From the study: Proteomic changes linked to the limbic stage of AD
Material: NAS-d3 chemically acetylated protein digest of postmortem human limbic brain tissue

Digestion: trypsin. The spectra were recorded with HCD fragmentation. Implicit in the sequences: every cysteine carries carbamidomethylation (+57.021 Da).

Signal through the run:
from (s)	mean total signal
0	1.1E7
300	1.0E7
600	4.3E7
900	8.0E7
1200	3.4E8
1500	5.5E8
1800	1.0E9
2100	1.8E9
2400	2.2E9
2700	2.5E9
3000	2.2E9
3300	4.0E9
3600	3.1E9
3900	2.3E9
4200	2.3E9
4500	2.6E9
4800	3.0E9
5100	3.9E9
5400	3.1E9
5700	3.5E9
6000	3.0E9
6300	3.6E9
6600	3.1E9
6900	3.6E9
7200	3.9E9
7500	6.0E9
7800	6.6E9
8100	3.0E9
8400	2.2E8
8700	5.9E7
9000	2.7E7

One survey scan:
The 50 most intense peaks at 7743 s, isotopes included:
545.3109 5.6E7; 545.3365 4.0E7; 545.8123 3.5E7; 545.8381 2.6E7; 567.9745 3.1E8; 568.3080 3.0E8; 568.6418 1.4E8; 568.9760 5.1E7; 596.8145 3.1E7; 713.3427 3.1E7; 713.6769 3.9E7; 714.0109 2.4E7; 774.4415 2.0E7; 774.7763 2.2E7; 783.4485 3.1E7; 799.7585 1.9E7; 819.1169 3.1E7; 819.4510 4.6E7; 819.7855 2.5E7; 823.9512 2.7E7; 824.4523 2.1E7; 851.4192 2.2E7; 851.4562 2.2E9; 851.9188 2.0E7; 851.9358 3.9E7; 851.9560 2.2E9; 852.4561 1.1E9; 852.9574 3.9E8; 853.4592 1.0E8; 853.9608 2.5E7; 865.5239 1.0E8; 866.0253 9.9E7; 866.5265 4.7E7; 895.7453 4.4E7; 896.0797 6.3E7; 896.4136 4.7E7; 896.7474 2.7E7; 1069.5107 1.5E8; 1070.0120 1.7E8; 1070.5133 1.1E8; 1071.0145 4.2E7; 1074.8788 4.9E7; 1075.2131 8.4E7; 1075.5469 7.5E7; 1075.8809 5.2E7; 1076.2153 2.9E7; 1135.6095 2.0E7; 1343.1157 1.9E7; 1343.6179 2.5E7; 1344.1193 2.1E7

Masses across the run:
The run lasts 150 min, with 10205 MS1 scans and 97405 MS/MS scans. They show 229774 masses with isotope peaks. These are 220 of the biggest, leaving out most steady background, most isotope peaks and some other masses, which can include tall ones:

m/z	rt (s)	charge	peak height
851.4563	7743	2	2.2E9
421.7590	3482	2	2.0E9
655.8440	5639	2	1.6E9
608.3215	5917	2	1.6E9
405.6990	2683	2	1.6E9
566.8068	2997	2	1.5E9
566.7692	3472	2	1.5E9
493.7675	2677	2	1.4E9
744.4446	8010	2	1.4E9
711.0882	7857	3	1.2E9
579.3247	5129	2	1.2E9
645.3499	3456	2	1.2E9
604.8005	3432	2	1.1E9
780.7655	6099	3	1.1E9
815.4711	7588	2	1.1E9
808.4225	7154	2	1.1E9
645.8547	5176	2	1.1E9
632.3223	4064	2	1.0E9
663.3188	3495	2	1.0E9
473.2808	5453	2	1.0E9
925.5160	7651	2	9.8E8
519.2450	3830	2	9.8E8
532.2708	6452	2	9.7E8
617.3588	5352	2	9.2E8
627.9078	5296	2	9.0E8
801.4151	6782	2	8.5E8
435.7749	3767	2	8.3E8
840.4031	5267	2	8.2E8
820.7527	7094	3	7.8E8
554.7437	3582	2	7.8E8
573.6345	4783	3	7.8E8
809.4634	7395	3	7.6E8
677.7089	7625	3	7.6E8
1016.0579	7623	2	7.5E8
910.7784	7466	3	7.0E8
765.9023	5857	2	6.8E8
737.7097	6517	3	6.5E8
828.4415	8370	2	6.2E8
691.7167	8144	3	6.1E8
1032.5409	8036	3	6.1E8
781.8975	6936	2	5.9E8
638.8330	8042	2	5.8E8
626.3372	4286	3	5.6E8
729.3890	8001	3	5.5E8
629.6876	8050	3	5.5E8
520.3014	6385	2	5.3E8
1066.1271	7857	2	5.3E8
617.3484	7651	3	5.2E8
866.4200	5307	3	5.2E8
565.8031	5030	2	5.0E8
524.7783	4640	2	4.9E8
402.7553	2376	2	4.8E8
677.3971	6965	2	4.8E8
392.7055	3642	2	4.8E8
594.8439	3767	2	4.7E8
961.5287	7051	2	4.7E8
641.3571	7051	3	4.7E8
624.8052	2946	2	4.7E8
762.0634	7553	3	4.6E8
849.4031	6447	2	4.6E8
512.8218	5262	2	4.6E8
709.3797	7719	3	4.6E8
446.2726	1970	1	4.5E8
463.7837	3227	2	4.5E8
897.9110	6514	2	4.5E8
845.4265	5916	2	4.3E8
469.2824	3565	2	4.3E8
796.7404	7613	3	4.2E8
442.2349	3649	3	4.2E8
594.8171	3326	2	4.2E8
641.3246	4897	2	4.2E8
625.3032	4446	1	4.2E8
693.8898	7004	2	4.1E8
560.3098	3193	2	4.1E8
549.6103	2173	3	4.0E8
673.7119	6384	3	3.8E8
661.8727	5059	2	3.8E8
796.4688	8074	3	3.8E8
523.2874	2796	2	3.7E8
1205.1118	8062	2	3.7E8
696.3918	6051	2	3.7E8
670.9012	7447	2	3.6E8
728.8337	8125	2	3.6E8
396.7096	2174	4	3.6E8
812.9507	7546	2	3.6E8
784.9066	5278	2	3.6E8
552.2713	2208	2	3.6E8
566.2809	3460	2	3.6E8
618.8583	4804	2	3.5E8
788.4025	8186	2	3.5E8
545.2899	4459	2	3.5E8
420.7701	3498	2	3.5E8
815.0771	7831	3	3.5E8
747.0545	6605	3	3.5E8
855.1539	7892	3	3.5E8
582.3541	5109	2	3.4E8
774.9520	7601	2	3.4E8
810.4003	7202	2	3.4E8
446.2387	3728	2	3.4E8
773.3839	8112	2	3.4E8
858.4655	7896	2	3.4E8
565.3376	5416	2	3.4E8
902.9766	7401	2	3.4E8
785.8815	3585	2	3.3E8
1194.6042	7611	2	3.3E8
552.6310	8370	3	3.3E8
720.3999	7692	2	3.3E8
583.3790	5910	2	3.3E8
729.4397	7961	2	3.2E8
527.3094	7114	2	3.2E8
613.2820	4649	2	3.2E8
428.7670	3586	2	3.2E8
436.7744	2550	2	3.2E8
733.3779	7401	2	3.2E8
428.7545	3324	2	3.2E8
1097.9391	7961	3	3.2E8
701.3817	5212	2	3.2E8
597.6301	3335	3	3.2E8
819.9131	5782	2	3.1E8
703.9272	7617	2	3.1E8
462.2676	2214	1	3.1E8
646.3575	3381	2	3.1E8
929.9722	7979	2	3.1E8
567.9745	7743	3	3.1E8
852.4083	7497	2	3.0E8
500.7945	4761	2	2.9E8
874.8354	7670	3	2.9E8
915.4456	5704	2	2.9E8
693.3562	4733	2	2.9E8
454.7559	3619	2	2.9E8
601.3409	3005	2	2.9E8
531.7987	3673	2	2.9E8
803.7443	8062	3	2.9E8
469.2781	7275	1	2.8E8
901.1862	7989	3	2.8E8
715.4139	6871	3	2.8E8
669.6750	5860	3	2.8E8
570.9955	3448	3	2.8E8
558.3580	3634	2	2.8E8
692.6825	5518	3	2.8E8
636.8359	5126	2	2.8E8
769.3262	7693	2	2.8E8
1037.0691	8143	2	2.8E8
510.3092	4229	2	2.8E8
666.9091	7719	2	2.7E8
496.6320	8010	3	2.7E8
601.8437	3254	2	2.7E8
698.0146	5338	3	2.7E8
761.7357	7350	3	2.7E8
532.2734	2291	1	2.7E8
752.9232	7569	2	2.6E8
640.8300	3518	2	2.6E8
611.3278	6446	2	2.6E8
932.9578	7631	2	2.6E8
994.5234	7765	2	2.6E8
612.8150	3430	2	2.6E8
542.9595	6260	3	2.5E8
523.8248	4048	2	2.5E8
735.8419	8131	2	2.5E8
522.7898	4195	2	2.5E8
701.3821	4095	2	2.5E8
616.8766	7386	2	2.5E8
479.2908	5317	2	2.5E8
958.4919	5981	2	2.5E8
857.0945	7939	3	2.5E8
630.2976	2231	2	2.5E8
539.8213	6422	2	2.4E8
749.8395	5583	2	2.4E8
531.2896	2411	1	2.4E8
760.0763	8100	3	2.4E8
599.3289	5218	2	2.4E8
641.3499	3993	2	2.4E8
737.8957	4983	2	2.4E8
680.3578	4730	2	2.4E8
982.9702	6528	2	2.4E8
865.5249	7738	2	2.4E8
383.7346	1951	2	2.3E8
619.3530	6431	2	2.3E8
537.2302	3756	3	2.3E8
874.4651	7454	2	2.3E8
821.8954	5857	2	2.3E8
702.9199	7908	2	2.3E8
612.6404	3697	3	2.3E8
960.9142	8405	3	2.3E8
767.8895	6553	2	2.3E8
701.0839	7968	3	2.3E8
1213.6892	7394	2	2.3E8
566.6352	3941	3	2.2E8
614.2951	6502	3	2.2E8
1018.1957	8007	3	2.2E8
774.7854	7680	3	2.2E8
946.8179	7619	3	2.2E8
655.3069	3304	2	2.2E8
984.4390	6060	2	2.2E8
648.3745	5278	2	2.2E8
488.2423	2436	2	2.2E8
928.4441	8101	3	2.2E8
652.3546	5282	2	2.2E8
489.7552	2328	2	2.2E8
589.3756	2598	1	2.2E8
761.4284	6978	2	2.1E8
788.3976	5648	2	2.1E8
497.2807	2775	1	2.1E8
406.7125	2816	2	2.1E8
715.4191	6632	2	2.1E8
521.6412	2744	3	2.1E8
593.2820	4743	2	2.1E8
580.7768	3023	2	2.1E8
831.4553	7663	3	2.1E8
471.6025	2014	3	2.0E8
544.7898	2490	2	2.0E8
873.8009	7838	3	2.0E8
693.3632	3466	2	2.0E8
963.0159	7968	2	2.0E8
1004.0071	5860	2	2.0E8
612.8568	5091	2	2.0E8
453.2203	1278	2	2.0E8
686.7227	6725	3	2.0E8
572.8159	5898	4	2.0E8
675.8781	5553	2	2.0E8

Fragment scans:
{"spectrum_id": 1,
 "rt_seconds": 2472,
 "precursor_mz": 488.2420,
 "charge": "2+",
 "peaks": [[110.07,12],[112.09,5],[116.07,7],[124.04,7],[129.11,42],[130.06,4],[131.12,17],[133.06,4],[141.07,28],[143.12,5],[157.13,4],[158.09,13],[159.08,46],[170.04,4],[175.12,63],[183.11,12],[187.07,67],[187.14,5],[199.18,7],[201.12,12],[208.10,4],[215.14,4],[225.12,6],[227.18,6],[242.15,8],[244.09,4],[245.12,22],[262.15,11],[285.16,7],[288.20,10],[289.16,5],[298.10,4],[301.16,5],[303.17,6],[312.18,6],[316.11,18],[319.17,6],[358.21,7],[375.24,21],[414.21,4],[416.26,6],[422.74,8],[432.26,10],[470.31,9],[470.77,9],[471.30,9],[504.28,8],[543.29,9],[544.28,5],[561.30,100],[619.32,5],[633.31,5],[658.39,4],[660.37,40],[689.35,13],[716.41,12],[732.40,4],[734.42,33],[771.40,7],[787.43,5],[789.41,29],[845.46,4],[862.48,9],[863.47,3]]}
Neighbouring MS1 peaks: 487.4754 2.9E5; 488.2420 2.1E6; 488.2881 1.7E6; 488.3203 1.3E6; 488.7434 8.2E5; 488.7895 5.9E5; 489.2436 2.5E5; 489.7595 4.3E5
What each peak is: {"y5": 561.30, "b2": 187.07, "y1": 175.12, "a2": 159.08, "y6": 660.37, "y7": 789.41, "y2-NH3": 245.12, "y3": 375.24, "b3": 316.11, "y1-NH3": 158.09, "internal LS-H2O": 183.11, "internal LS": 201.12, "y2": 262.15, "y5-H2O": 543.29, "y4": 504.28, "y7-H2O": 771.40, "y3-NH3": 358.21, "imm R-NH3": 112.09, "b3-H2O": 298.10}
Peptide: GEEVGELSR
Est. probability: 99%

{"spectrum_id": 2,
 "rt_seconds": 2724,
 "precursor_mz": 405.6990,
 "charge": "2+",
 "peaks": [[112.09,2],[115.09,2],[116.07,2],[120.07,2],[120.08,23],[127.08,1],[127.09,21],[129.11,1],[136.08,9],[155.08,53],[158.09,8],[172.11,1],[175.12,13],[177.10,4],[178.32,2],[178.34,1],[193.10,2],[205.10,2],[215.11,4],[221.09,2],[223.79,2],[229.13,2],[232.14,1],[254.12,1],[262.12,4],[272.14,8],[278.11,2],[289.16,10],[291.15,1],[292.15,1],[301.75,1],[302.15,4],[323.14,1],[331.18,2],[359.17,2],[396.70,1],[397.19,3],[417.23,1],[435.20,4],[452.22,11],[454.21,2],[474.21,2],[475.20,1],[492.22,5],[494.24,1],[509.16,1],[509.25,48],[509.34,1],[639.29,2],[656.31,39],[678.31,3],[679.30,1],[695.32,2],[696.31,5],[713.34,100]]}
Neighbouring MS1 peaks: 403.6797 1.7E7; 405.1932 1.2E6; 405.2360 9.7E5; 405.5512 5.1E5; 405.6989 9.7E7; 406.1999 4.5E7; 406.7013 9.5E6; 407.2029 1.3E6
What each peak is: {"y7": 713.34, "b2": 155.08, "y5": 509.25, "y6": 656.31, "imm F": 120.08, "a2": 127.09, "y1": 175.12, "y4": 452.22, "y3": 289.16, "imm Y": 136.08, "y1-NH3": 158.09, "y3-NH3": 272.14, "y5-NH3": 492.22, "y7-NH3": 696.31, "internal GF-CO": 177.10, "internal GFG": 262.12, "b3": 302.15, "y4-NH3": 435.20, "y2-NH3": 215.11, "parent-NH3^2+": 397.19, "y6-NH3": 639.29, "internal GY-CO": 193.10, "internal GF": 205.10, "internal GY": 221.09, "a4": 331.18, "imm R-NH3": 112.09, "b4": 359.17, "internal GYG": 278.11, "parent-H2O^2+": 396.70, "y2": 232.14}
Peptide: PGFGYGGR
Est. probability: 99%

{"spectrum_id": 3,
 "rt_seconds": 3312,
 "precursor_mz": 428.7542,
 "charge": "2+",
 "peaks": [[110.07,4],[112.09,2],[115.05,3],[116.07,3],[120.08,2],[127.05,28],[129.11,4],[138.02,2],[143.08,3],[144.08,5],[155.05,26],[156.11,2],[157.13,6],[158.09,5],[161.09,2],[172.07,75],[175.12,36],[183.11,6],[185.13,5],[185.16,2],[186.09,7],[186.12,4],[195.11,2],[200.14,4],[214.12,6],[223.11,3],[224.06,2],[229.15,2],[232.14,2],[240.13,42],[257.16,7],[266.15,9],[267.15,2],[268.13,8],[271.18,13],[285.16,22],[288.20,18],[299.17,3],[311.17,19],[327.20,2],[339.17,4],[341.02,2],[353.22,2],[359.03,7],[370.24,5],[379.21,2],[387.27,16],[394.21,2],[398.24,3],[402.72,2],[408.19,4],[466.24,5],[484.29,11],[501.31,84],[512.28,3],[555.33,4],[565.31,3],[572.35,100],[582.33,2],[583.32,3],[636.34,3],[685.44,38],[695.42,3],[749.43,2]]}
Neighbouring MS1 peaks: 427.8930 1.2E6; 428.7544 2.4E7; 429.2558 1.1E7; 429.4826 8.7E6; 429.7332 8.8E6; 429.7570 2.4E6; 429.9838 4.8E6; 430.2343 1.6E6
What each peak is: {"y5": 572.35, "y4": 501.31, "b2": 172.07, "y6": 685.44, "y1": 175.12, "b2-NH3": 155.05, "b3": 285.16, "y2": 288.20, "y3": 387.27, "y2-NH3": 271.18, "y4-NH3": 484.29, "b3-NH3": 268.13, "a3": 257.16, "internal AN": 186.09, "internal LA-CO": 157.13, "internal NV": 214.12, "internal LA": 185.13, "y1-NH3": 158.09, "y3-NH3": 370.24, "a2": 144.08, "y5-NH3": 555.33, "internal NV-CO": 186.12, "b4-NH3": 339.17, "internal LANV": 398.24, "internal NLA": 299.17, "b3-H2O": 267.15, "internal NVI": 327.20, "imm R-NH3": 112.09}
Peptide: GNLANVIR
Est. probability: 99%

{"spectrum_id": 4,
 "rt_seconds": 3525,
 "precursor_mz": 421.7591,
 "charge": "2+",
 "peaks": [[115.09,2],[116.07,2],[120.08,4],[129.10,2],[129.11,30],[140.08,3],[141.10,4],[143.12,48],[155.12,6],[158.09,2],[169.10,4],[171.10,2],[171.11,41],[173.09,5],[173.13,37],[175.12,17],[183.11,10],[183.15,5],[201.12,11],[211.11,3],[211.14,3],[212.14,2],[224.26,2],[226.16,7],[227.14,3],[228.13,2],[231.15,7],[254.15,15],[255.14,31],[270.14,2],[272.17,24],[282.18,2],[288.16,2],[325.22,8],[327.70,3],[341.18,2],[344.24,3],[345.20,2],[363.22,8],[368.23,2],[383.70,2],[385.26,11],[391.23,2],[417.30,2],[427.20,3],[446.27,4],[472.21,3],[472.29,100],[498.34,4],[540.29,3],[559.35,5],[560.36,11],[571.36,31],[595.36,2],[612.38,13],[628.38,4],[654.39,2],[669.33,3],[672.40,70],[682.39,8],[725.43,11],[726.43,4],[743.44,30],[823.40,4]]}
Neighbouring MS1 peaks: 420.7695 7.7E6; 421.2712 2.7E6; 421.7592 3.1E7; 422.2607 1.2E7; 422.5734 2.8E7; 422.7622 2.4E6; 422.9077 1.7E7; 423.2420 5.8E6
What each peak is: {"y4": 472.29, "y6": 672.40, "a2": 143.12, "b2": 171.11, "internal TV-CO": 173.13, "y2-NH3": 255.14, "y7": 743.44, "y2": 272.17, "y1": 175.12, "b3-H2O": 254.15, "y3": 385.26, "internal TV": 201.12, "y7-H2O": 725.43, "internal TV-H2O": 183.11, "y7-H2O^2+": 363.22, "internal LP-CO": 183.15, "internal AT": 173.09, "y6-H2O^2+": 327.70, "internal LP": 211.14, "y1-NH3": 158.09, "internal TVS": 288.16, "internal TVS-H2O": 270.14, "y4-NH3^2+": 228.13, "y3-NH3": 368.23, "y6-H2O": 654.39}
Peptide: VATVSLPR
Est. probability: 99%

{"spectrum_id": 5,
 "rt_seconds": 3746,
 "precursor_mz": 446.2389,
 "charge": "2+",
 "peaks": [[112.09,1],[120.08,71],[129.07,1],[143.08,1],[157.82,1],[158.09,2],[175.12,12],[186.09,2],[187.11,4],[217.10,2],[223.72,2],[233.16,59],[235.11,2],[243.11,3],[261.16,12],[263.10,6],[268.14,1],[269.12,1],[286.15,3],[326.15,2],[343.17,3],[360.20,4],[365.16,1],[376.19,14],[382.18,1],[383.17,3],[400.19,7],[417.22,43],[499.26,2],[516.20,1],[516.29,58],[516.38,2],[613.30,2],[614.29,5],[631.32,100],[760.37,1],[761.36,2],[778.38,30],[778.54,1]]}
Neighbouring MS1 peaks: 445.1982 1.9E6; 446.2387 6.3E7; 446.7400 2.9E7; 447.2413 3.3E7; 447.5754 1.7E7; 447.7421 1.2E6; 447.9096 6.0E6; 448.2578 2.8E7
What each peak is: {"y6": 631.32, "imm F": 120.08, "a2": 233.16, "y5": 516.29, "y4": 417.22, "y7": 778.38, "b3": 376.19, "b2": 261.16, "y1": 175.12, "y4-NH3": 400.19, "internal FD": 263.10, "y6-NH3": 614.29, "y3": 360.20, "y3-NH3": 343.17, "y2-NH3": 286.15, "internal GGQ": 243.11, "internal FD-CO": 235.11, "y6-H2O": 613.30, "y5-NH3": 499.26, "y1-NH3": 158.09, "internal GQ": 186.09, "y7-NH3": 761.36, "y7-H2O": 760.37, "imm R-NH3": 112.09}
Peptide: LFDVGGQR
Est. probability: 99%

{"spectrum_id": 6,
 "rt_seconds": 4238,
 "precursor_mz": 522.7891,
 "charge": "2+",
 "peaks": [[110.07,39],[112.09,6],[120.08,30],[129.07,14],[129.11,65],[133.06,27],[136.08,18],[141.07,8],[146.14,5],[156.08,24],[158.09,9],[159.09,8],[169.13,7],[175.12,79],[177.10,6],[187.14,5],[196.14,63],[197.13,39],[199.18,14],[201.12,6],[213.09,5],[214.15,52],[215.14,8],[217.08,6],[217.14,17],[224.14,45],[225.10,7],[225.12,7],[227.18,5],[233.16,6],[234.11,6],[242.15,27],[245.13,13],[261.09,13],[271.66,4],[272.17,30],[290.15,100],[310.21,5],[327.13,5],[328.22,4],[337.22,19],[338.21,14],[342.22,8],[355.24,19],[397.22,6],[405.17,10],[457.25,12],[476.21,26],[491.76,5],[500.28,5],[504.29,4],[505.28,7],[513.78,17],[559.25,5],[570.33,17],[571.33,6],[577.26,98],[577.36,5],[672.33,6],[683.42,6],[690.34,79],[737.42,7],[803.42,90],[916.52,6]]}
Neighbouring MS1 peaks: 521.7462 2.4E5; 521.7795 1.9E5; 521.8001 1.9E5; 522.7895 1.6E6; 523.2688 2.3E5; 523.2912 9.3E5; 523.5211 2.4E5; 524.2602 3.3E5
What each peak is: {"y2": 290.15, "y5": 577.26, "y7": 803.42, "y6": 690.34, "y1": 175.12, "a2": 214.15, "b2-H2O": 224.14, "internal LT-H2O": 197.13, "b2": 242.15, "y4": 476.21, "b3": 355.24, "b3-H2O": 337.22, "parent-H2O^2+": 513.78, "b3-NH3": 338.21, "internal LL-CO": 199.18, "y3": 405.17, "y1-NH3": 158.09, "internal LT": 215.14, "b2-NH3": 225.12, "b7-H2O": 737.42, "y6-H2O": 672.33, "y8": 916.52, "imm R-NH3": 112.09, "internal LL": 227.18, "y5-H2O": 559.25, "internal LT-CO": 187.14}
Peptide: QLLLTADDR
Est. probability: 99%

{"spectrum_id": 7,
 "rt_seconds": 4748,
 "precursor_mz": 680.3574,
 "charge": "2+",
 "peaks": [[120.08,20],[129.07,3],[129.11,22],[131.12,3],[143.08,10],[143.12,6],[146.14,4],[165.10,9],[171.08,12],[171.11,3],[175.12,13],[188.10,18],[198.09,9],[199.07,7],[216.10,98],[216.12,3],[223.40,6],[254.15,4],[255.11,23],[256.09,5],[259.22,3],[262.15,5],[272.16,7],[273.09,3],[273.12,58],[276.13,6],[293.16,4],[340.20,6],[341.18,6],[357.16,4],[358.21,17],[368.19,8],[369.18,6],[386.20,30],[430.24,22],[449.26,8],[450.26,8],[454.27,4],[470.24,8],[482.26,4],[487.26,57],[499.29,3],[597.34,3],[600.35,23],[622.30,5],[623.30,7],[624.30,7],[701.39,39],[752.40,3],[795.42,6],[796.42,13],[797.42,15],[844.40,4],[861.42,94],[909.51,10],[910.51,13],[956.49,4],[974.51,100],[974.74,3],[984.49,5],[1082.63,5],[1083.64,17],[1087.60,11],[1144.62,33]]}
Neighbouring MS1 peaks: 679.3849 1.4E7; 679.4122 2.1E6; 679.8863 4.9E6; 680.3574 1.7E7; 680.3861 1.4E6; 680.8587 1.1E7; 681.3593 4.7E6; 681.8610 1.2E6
What each peak is: {"y9": 974.51, "b2": 216.10, "y8": 861.42, "b3": 273.12, "y5": 487.26, "y7": 701.39, "y11": 1144.62, "b4": 386.20, "b3-H2O": 255.11, "y6": 600.35, "y4": 430.24, "a2": 188.10, "a4": 358.21, "y1": 175.12, "y10": 1087.60, "b2-H2O": 198.09, "y5-NH3": 470.24, "b4-H2O": 368.19, "b2-NH3": 199.07, "internal TGI": 272.16, "b4-NH3": 369.18, "internal GI-CO": 143.12, "y2": 262.15, "b3-NH3": 256.09, "b5-NH3": 482.26, "y8-NH3": 844.40, "internal TGI-H2O": 254.15, "internal GI": 171.11, "b5": 499.29}
Peptide: NTGIICTIGPASR
Est. probability: 99%

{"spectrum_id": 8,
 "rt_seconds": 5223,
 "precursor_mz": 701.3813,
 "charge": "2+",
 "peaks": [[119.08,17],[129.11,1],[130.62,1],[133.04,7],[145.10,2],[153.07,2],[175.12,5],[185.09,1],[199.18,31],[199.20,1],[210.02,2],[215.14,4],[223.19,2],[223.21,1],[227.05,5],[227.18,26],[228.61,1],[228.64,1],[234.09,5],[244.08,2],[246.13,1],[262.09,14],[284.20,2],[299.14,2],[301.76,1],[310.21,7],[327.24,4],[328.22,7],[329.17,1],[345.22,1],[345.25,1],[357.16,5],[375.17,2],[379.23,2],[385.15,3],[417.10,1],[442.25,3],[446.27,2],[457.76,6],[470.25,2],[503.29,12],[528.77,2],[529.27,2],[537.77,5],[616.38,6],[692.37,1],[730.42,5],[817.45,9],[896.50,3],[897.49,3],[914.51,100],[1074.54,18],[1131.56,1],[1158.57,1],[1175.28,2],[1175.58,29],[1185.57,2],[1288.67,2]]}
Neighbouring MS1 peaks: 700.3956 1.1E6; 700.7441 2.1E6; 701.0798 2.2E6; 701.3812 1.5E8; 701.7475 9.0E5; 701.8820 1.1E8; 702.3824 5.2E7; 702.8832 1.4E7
What each peak is: {"y9": 914.51, "a2": 199.18, "y11": 1175.58, "b2": 227.18, "y10": 1074.54, "internal TC": 262.09, "y5": 503.29, "y8": 817.45, "imm C(cam)": 133.04, "b3": 328.22, "b3-H2O": 310.21, "y6": 616.38, "y9^2+": 457.76, "y10^2+": 537.77, "internal TC-CO": 234.09, "y7": 730.42, "internal LTC-H2O": 357.16, "y1": 175.12, "internal LT": 215.14, "y9-H2O": 896.50, "y9-NH3": 897.49, "y4": 446.27, "b4-H2O": 470.25, "internal TC-H2O": 244.08, "y12": 1288.67, "internal LTC": 375.17, "internal PSN": 299.14, "y10-H2O^2+ iso1": 529.27, "y10-H2O^2+": 528.77, "y11-NH3": 1158.57, "parent-H2O^2+": 692.37, "internal PS": 185.09}
Peptide: ILTCPSNLGTGLR
Est. probability: 99%

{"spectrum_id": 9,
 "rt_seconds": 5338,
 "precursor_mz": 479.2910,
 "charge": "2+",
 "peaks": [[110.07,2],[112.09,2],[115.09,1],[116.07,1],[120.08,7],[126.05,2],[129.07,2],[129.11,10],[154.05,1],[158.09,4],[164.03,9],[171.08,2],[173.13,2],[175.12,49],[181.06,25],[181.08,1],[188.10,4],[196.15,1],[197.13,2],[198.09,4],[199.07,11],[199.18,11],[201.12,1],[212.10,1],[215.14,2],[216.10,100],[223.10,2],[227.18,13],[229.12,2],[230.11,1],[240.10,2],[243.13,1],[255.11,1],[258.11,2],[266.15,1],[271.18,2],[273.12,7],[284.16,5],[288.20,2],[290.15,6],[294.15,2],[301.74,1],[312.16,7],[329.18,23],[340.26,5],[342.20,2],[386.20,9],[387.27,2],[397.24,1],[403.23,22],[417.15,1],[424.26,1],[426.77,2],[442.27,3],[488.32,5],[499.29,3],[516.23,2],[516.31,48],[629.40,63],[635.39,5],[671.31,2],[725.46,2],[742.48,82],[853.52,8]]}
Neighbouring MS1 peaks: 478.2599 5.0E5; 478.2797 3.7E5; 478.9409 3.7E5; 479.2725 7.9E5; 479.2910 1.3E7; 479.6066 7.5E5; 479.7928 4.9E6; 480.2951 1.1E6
What each peak is: {"b2": 216.10, "y6": 742.48, "y5": 629.40, "y1": 175.12, "y4": 516.31, "b3": 329.18, "y3": 403.23, "internal LL": 227.18, "internal LL-CO": 199.18, "b2-NH3": 199.07, "y3-NH3": 386.20, "y7-NH3": 853.52, "b3-NH3": 312.16, "y2-NH3": 273.12, "y2": 290.15, "internal LLI": 340.26, "y1-NH3": 158.09, "b2-H2O": 198.09, "a2": 188.10, "y4-NH3": 499.29, "b4": 442.27, "imm R-NH3": 112.09, "y7-H2O^2+": 426.77, "y6-NH3": 725.46, "internal LD": 229.12, "internal ILD": 342.20, "internal LD-CO": 201.12, "b4-H2O": 424.26}
Peptide: SQLLILDR
Est. probability: 85%
Other contenders: SQLLIIDR, 15%
Leucine and isoleucine cannot be told apart here.

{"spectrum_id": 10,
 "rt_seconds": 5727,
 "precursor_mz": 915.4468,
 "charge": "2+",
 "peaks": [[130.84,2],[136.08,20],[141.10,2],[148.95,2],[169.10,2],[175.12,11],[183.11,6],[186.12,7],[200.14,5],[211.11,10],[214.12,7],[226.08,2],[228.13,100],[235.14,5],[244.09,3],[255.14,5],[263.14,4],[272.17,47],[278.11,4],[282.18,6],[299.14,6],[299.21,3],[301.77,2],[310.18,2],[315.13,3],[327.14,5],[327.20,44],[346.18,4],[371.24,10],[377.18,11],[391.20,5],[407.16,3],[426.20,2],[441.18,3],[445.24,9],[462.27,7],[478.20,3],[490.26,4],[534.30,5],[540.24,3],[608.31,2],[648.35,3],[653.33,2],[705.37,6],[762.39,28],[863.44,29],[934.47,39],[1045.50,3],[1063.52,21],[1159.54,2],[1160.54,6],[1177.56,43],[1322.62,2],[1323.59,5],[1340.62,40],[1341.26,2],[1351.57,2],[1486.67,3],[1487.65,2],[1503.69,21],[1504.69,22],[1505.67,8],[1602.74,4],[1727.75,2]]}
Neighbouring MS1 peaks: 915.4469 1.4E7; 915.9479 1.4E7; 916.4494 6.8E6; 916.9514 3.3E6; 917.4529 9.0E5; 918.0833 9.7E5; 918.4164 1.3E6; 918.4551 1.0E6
What each peak is: {"b2": 228.13, "y2": 272.17, "b3": 327.20, "y11": 1177.56, "y12": 1340.62, "y9": 934.47, "y8": 863.44, "y7": 762.39, "y13 iso1": 1504.69, "y10": 1063.52, "y13": 1503.69, "imm Y": 136.08, "y1": 175.12, "internal NVY": 377.18, "y3": 371.24, "b2-NH3": 211.11, "internal NV-CO": 186.12, "internal NV": 214.12, "a4": 462.27, "y11-NH3": 1160.54, "y6": 705.37, "internal VY-CO": 235.14, "y12-NH3": 1323.59, "y2-NH3": 255.14, "a2": 200.14, "y4": 534.30, "internal YN": 278.11, "y14": 1602.74, "internal VY": 263.14, "b4": 490.26, "y10-H2O": 1045.50, "internal NE": 244.09, "y5": 648.35, "a3": 299.21, "internal YNEA": 478.20, "internal NEA": 315.13, "internal YNE": 407.16, "internal YYN": 441.18, "internal NVYY": 540.24, "y13-NH3": 1486.67, "y11-H2O": 1159.54, "b3-NH3": 310.18, "y12-H2O": 1322.62, "internal NE-H2O": 226.08, "b5": 653.33, "internal VYY": 426.20}
Peptide: INVYYNEATGGNYVPR
Est. probability: 99%

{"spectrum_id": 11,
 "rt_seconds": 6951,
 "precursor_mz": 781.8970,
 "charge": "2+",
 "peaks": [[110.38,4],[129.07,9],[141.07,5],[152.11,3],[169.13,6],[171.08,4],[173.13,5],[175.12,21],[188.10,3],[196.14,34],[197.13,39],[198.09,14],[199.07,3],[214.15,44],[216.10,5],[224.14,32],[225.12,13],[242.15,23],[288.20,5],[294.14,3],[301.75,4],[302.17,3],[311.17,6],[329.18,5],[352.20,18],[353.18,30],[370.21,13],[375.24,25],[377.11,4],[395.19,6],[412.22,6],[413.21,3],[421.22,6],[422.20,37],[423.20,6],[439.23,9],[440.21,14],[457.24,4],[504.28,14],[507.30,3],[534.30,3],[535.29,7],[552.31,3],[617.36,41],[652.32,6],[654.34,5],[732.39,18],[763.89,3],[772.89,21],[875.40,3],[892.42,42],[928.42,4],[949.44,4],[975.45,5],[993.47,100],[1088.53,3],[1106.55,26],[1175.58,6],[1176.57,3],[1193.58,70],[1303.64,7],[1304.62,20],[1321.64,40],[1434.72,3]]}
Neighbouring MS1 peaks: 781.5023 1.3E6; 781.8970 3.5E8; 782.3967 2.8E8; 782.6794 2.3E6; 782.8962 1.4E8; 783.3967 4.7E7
What each peak is: {"y8": 993.47, "y10": 1193.58, "a2": 214.15, "y7": 892.42, "y5": 617.36, "y11": 1321.64, "b2-H2O": 224.14, "b3-NH3": 353.18, "y9": 1106.55, "y3": 375.24, "b2": 242.15, "parent-H2O^2+": 772.89, "y1": 175.12, "y11-NH3": 1304.62, "y6": 732.39, "b3-H2O": 352.20, "y4": 504.28, "internal QS-H2O": 198.09, "b4-NH3": 440.21, "b2-NH3": 225.12, "b3": 370.21, "b4-H2O": 439.23, "y11-H2O": 1303.64, "y10-H2O": 1175.58, "internal LQS-H2O": 311.17, "y11-H2O^2+": 652.32, "y8-H2O": 975.45, "internal QS": 216.10, "y2": 288.20, "b6-NH3": 654.34, "internal LQS": 329.18, "b4": 457.24, "internal TCD": 377.11, "b8-H2O": 928.42, "internal SLT": 302.17, "y10-NH3": 1176.57, "internal QS-CO": 188.10, "y12": 1434.72, "y7-NH3": 875.40, "b5-H2O": 552.31}
Peptide: QLQSLTCDLESLR
Est. probability: 99%

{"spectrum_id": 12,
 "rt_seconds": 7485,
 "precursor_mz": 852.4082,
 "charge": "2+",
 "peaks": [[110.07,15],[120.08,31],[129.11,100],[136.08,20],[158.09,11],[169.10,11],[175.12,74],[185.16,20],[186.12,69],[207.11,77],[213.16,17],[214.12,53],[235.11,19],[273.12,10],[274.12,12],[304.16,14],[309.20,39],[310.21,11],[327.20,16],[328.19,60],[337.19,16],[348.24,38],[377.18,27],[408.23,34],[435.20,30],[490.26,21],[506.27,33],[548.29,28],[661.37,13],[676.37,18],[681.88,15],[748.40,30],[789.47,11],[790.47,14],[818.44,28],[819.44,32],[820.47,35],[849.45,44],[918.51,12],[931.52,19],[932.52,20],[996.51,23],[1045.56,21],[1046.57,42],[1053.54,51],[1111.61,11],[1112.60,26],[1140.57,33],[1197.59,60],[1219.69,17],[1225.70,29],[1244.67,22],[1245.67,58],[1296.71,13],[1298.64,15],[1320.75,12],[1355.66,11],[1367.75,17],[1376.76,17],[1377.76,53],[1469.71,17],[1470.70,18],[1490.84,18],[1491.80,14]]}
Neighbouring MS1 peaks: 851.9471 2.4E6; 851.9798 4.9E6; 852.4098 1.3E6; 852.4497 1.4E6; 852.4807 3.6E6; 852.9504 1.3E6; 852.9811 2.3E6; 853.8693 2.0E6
What each peak is: {"a2": 207.11, "y1": 175.12, "y11": 1197.59, "y9": 1053.54, "y7": 849.45, "y10": 1140.57, "imm F": 120.08, "y6": 748.40, "y3": 435.20, "y4": 548.29, "y8": 996.51, "b2": 235.11, "y15": 1469.71, "y12": 1298.64, "y2": 304.16, "y5": 661.37, "b3-H2O": 274.12, "y13": 1355.66, "y1-NH3": 158.09, "internal GGGT": 273.12}
Peptide: SFGGGTGSGFTSLLMER
Est. probability: 99%

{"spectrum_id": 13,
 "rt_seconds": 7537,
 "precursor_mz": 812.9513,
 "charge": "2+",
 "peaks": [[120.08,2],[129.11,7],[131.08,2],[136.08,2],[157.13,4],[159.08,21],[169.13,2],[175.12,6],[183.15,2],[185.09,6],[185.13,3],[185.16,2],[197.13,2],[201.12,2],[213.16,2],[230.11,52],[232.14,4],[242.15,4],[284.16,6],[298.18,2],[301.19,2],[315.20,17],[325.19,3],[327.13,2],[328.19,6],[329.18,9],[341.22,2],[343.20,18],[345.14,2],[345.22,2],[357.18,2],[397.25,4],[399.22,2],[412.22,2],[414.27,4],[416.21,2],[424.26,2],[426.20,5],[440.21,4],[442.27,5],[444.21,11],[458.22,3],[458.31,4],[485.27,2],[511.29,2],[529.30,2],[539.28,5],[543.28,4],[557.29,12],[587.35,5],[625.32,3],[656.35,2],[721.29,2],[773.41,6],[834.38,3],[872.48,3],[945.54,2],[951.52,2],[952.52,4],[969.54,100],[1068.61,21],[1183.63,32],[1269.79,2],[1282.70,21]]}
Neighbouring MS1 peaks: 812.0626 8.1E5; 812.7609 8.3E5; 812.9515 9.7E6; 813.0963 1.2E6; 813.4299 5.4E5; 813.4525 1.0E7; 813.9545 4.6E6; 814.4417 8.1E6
What each peak is: {"y9": 969.54, "b3": 230.11, "y11": 1183.63, "y10": 1068.61, "b2": 159.08, "y12": 1282.70, "b4": 343.20, "a4": 315.20, "b6": 557.29, "y7": 773.41, "internal IVD": 328.19, "y1": 175.12, "b5": 442.27, "b6-H2O": 539.28, "y5": 587.35, "internal AI-CO": 157.13, "y4": 458.31, "internal GAI": 242.15, "y9-NH3": 952.52, "y2": 232.14, "a5": 414.27, "y8": 872.48, "internal AI": 185.13, "b4-H2O": 325.19, "internal PVGEEL": 625.32, "b5-H2O": 424.26, "internal IV-CO": 185.16, "y9^2+": 485.27, "a2": 131.08, "y9-H2O": 951.52, "internal IV": 213.16, "y3": 345.22, "a6": 529.30, "internal GAIV": 341.22, "internal VP-CO": 169.13, "internal VP": 197.13}
Peptide: TGAIVDVPVGEELLGR
Est. probability: 99%

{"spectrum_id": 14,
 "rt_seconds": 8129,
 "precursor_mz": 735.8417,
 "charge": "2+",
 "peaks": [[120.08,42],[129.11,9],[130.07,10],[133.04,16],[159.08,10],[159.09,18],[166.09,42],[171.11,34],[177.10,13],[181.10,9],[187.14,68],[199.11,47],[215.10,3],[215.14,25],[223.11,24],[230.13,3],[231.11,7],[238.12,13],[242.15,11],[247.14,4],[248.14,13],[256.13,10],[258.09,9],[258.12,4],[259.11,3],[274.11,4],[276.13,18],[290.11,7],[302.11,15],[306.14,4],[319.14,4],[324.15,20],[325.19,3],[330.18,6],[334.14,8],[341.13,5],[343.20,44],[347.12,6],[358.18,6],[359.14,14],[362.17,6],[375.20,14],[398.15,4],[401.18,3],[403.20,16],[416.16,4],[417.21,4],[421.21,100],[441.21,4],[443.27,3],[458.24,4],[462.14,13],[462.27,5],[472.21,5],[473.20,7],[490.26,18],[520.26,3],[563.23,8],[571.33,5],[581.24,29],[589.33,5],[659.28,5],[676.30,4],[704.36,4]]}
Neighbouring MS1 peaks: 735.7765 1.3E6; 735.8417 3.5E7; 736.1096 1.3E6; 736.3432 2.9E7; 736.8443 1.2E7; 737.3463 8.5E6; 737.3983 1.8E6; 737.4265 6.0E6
What each peak is: {"y4": 421.21, "a2": 187.14, "internal PT": 199.11, "b3": 343.20, "y1": 166.09, "imm F": 120.08, "internal PT-CO": 171.11, "y5": 581.24, "b2": 215.14, "y2": 223.11, "y3": 324.15, "imm W": 159.09, "b4": 490.26, "internal QF": 276.13, "imm C(cam)": 133.04, "y4-H2O": 403.20, "internal DW": 302.11, "internal QFV": 375.20, "internal CPT": 359.14, "internal DWC": 462.14, "internal PTG-H2O": 238.12, "internal QF-CO": 248.14, "internal IQ": 242.15, "internal PTG": 256.13, "internal TG": 159.08, "internal PT-H2O": 181.10, "internal CP": 258.09, "y5-H2O": 563.23, "internal WC": 347.12, "internal FVD": 362.17, "b5": 589.33, "b5-H2O": 571.33, "internal CPT-H2O": 341.13, "b6": 704.36, "internal FV": 247.14, "internal CPTG": 416.16, "y3-H2O": 306.14, "internal VD": 215.10, "internal VDW": 401.18}
Peptide: TIQFVDWCPTGF
Est. probability: 99%

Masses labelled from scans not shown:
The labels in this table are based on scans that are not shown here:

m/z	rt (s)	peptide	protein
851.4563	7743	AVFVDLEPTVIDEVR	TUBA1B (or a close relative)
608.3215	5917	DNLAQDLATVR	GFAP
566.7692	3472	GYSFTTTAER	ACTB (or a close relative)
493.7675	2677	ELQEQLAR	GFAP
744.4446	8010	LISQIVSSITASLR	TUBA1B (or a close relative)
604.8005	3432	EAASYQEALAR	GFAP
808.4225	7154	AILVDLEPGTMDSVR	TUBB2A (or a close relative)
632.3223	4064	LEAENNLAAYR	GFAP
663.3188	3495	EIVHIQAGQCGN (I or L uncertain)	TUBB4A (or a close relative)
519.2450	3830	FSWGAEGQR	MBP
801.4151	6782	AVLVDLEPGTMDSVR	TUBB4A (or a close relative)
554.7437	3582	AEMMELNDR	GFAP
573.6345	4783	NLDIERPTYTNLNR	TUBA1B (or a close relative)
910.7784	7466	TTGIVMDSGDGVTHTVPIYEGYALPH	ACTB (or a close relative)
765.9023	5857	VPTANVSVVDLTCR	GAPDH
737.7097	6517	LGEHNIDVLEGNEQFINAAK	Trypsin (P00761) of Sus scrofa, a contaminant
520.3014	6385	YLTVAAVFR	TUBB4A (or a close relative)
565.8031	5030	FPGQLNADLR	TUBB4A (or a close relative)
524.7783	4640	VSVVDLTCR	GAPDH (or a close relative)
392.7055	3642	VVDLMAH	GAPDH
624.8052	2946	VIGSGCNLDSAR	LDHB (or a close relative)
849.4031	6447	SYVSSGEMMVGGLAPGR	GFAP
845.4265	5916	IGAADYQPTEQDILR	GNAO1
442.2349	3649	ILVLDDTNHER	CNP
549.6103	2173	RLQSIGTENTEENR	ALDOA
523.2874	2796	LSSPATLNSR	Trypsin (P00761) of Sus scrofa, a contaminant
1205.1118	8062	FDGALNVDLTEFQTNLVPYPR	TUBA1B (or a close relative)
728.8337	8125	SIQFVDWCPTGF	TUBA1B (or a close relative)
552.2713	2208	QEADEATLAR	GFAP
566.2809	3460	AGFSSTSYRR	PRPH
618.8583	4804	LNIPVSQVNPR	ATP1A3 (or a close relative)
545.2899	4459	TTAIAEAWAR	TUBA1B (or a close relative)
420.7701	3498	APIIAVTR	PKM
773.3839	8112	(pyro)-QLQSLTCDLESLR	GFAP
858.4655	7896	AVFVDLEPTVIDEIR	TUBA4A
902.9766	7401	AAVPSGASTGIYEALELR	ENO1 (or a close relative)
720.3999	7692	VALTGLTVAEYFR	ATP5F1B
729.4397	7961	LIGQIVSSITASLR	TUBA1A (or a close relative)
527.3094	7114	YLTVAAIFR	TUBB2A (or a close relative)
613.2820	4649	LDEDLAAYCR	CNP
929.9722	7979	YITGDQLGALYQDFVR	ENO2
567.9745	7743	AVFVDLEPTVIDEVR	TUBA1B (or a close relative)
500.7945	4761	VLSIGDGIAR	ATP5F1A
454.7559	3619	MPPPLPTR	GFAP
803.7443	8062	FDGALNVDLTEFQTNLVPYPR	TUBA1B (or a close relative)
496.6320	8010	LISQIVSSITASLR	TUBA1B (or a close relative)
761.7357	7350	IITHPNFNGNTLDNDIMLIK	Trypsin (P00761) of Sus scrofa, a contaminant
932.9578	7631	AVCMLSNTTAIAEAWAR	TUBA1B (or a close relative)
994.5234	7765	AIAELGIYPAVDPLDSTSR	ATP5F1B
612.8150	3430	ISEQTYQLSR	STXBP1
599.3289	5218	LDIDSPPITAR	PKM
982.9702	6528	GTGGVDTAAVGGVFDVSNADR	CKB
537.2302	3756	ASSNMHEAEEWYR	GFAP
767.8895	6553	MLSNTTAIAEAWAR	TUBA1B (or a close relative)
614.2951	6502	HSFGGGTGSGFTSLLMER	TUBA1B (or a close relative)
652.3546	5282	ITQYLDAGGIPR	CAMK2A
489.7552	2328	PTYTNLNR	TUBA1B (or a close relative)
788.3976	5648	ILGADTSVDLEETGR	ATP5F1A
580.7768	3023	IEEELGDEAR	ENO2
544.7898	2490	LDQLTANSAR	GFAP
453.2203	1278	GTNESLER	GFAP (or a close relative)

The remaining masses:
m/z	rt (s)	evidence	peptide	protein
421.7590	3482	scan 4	VATVSLPR	Trypsin (P00761) of Sus scrofa, a contaminant
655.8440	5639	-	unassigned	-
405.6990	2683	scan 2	PGFGYGGR	MBP
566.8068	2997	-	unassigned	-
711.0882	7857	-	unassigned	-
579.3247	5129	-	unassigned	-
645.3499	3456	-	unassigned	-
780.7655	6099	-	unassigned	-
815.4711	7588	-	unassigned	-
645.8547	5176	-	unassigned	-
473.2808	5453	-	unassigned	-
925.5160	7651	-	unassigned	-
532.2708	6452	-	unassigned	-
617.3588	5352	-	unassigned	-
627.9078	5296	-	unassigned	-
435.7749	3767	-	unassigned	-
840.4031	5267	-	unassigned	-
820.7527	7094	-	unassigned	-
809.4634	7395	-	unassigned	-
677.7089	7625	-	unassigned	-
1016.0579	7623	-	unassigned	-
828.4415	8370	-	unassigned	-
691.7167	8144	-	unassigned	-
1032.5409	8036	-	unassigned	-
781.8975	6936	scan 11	QLQSLTCDLESLR	GFAP
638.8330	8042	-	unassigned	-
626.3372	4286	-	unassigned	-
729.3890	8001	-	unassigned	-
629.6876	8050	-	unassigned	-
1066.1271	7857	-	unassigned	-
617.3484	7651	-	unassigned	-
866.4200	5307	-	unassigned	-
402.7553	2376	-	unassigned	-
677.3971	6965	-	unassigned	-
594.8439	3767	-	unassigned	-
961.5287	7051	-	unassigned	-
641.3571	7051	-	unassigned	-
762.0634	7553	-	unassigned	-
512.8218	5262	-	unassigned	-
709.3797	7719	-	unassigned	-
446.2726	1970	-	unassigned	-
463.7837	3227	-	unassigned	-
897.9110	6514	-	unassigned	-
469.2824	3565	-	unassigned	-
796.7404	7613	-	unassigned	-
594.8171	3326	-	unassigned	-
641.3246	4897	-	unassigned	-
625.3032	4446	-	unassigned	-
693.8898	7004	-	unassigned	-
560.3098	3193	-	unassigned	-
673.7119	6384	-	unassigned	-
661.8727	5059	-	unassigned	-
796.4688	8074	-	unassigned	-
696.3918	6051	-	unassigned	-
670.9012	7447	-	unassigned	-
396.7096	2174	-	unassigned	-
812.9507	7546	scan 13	TGAIVDVPVGEELLGR	ATP5F1A
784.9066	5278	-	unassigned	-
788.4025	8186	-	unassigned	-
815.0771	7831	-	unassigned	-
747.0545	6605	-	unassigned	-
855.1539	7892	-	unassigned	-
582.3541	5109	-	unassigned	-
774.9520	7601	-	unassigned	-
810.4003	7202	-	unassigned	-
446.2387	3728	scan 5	LFDVGGQR	GNAO1
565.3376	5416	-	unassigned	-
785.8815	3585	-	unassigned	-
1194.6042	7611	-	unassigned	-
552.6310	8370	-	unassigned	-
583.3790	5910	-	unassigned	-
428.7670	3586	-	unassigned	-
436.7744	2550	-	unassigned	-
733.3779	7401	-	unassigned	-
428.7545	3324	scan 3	GNLANVIR	SLC25A6 (or a close relative)
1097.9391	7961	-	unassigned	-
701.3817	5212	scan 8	ILTCPSNLGTGLR	CKB (or a close relative)
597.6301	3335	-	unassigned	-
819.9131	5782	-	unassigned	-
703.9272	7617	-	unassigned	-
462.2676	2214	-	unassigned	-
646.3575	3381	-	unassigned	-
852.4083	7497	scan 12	SFGGGTGSGFTSLLMER	TUBA1B (or a close relative)
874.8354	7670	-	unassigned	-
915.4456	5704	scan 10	INVYYNEATGGNYVPR	TUBB4A
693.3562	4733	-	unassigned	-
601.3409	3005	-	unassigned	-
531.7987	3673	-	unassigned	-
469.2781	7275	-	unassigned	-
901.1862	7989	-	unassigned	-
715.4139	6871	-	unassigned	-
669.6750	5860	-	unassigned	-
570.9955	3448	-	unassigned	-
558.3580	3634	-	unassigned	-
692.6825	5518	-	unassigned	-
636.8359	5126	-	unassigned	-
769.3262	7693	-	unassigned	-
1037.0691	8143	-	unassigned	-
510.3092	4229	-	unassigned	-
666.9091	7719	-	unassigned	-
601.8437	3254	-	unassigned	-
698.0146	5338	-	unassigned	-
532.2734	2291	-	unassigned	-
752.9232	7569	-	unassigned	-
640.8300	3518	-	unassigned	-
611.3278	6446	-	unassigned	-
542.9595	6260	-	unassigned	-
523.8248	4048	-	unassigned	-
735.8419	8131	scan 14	TIQFVDWCPTGF	TUBA1A (or a close relative)
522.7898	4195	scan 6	QLLLTADDR	ALDOA
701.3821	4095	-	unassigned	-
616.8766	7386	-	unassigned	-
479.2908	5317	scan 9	SQLLILDR	STXBP1 (or a close relative)
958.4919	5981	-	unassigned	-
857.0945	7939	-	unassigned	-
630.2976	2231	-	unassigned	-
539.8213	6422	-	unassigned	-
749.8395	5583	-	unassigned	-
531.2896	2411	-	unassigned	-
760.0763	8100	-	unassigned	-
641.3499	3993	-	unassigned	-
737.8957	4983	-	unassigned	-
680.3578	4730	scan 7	NTGIICTIGPASR	PKM
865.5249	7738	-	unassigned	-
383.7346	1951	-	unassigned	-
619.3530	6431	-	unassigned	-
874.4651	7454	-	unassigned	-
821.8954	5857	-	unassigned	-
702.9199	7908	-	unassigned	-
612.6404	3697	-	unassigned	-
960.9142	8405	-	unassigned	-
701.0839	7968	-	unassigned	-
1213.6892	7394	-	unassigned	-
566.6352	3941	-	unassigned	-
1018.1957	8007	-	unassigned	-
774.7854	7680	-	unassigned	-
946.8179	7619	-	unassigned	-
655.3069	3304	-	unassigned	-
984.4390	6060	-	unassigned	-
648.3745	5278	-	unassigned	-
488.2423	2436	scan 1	GEEVGELSR	CNP
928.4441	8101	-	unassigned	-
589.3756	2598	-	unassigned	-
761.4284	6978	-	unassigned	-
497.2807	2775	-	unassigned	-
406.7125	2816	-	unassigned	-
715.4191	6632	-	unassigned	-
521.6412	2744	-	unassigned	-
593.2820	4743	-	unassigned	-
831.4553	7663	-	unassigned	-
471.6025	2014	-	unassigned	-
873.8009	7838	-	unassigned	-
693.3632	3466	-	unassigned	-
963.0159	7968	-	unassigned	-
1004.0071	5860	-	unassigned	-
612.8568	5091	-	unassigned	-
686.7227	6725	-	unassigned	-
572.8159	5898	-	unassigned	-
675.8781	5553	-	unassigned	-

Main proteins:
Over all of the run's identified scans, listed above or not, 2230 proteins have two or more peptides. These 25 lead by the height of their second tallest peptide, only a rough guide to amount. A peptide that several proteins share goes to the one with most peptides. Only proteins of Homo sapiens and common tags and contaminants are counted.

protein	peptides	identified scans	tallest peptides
Myelin basic protein (MBP, P02686)	17	121	1.7E9 1.6E9 9.8E8
Glial fibrillary acidic protein (GFAP, P14136)	71	307	1.6E9 1.4E9 1.1E9
Tubulin alpha-1B chain (TUBA1B, P68363) (or a close relative)	63	234	2.2E9 1.4E9 7.8E8
Tubulin beta-4A chain (TUBB4A, P04350)	57	176	1.0E9 8.5E8 5.4E8
Actin, cytoplasmic 1 (ACTB, P60709) (or a close relative)	37	99	1.5E9 7.0E8 1.3E8
Trypsin (P00761, Sus scrofa), a common contaminant	20	78	2.0E9 6.5E8 3.7E8
Glyceraldehyde-3-phosphate dehydrogenase (GAPDH, P04406)	24	57	6.8E8 4.9E8 4.8E8
Guanine nucleotide-binding protein G(o) subunit alpha (GNAO1, P09471)	17	44	4.3E8 3.4E8 2.1E8
2',3'-cyclic-nucleotide 3'-phosphodiesterase (CNP, P09543)	13	40	4.2E8 3.2E8 2.2E8
Tubulin beta-2A chain (TUBB2A, Q13885)	14	38	1.1E9 3.2E8 3.7E7
Histone H2AX (H2AX, P16104) (or a close relative)	6	19	3.4E8 3.0E8 2.0E6
ATP synthase F(1) complex subunit alpha, mitochondrial (ATP5F1A, P25705)	19	71	3.6E8 2.9E8 2.1E8
ATP synthase F(1) complex subunit beta, mitochondrial (ATP5F1B, P06576)	26	78	3.3E8 2.6E8 2.2E8
Syntaxin-binding protein 1 (STXBP1, P61764)	21	39	2.6E8 2.5E8 1.7E8
Fructose-bisphosphate aldolase A (ALDOA, P04075)	10	22	4.0E8 2.5E8 7.8E7
Tubulin alpha-1A chain (TUBA1A, Q71U36) (or a close relative)	2	5	3.2E8 2.5E8
Creatine kinase B-type (CKB, P12277)	32	107	3.2E8 2.4E8 9.8E7
Pyruvate kinase PKM (PKM, P14618)	25	59	3.5E8 2.4E8 2.4E8
Gamma-enolase (ENO2, P09104)	13	22	3.1E8 2.1E8 1.3E8
Myelin proteolipid protein (PLP1, P60201)	10	18	1.8E8 1.8E8 8.6E7
Myelin-oligodendrocyte glycoprotein (MOG, Q16653)	7	11	1.7E8 1.6E8 4.4E7
Neurofilament light polypeptide (NEFL, P07196)	18	39	1.8E8 1.5E8 1.4E8
Sodium/potassium-transporting ATPase subunit alpha-3 (ATP1A3, P13637)	35	69	3.5E8 1.4E8 1.2E8
Versican core protein (VCAN, P13611)	15	38	2.0E8 1.4E8 6.0E7
Heat shock cognate 71 kDa protein (HSPA8, P11142)	9	20	2.0E8 1.4E8 1.5E7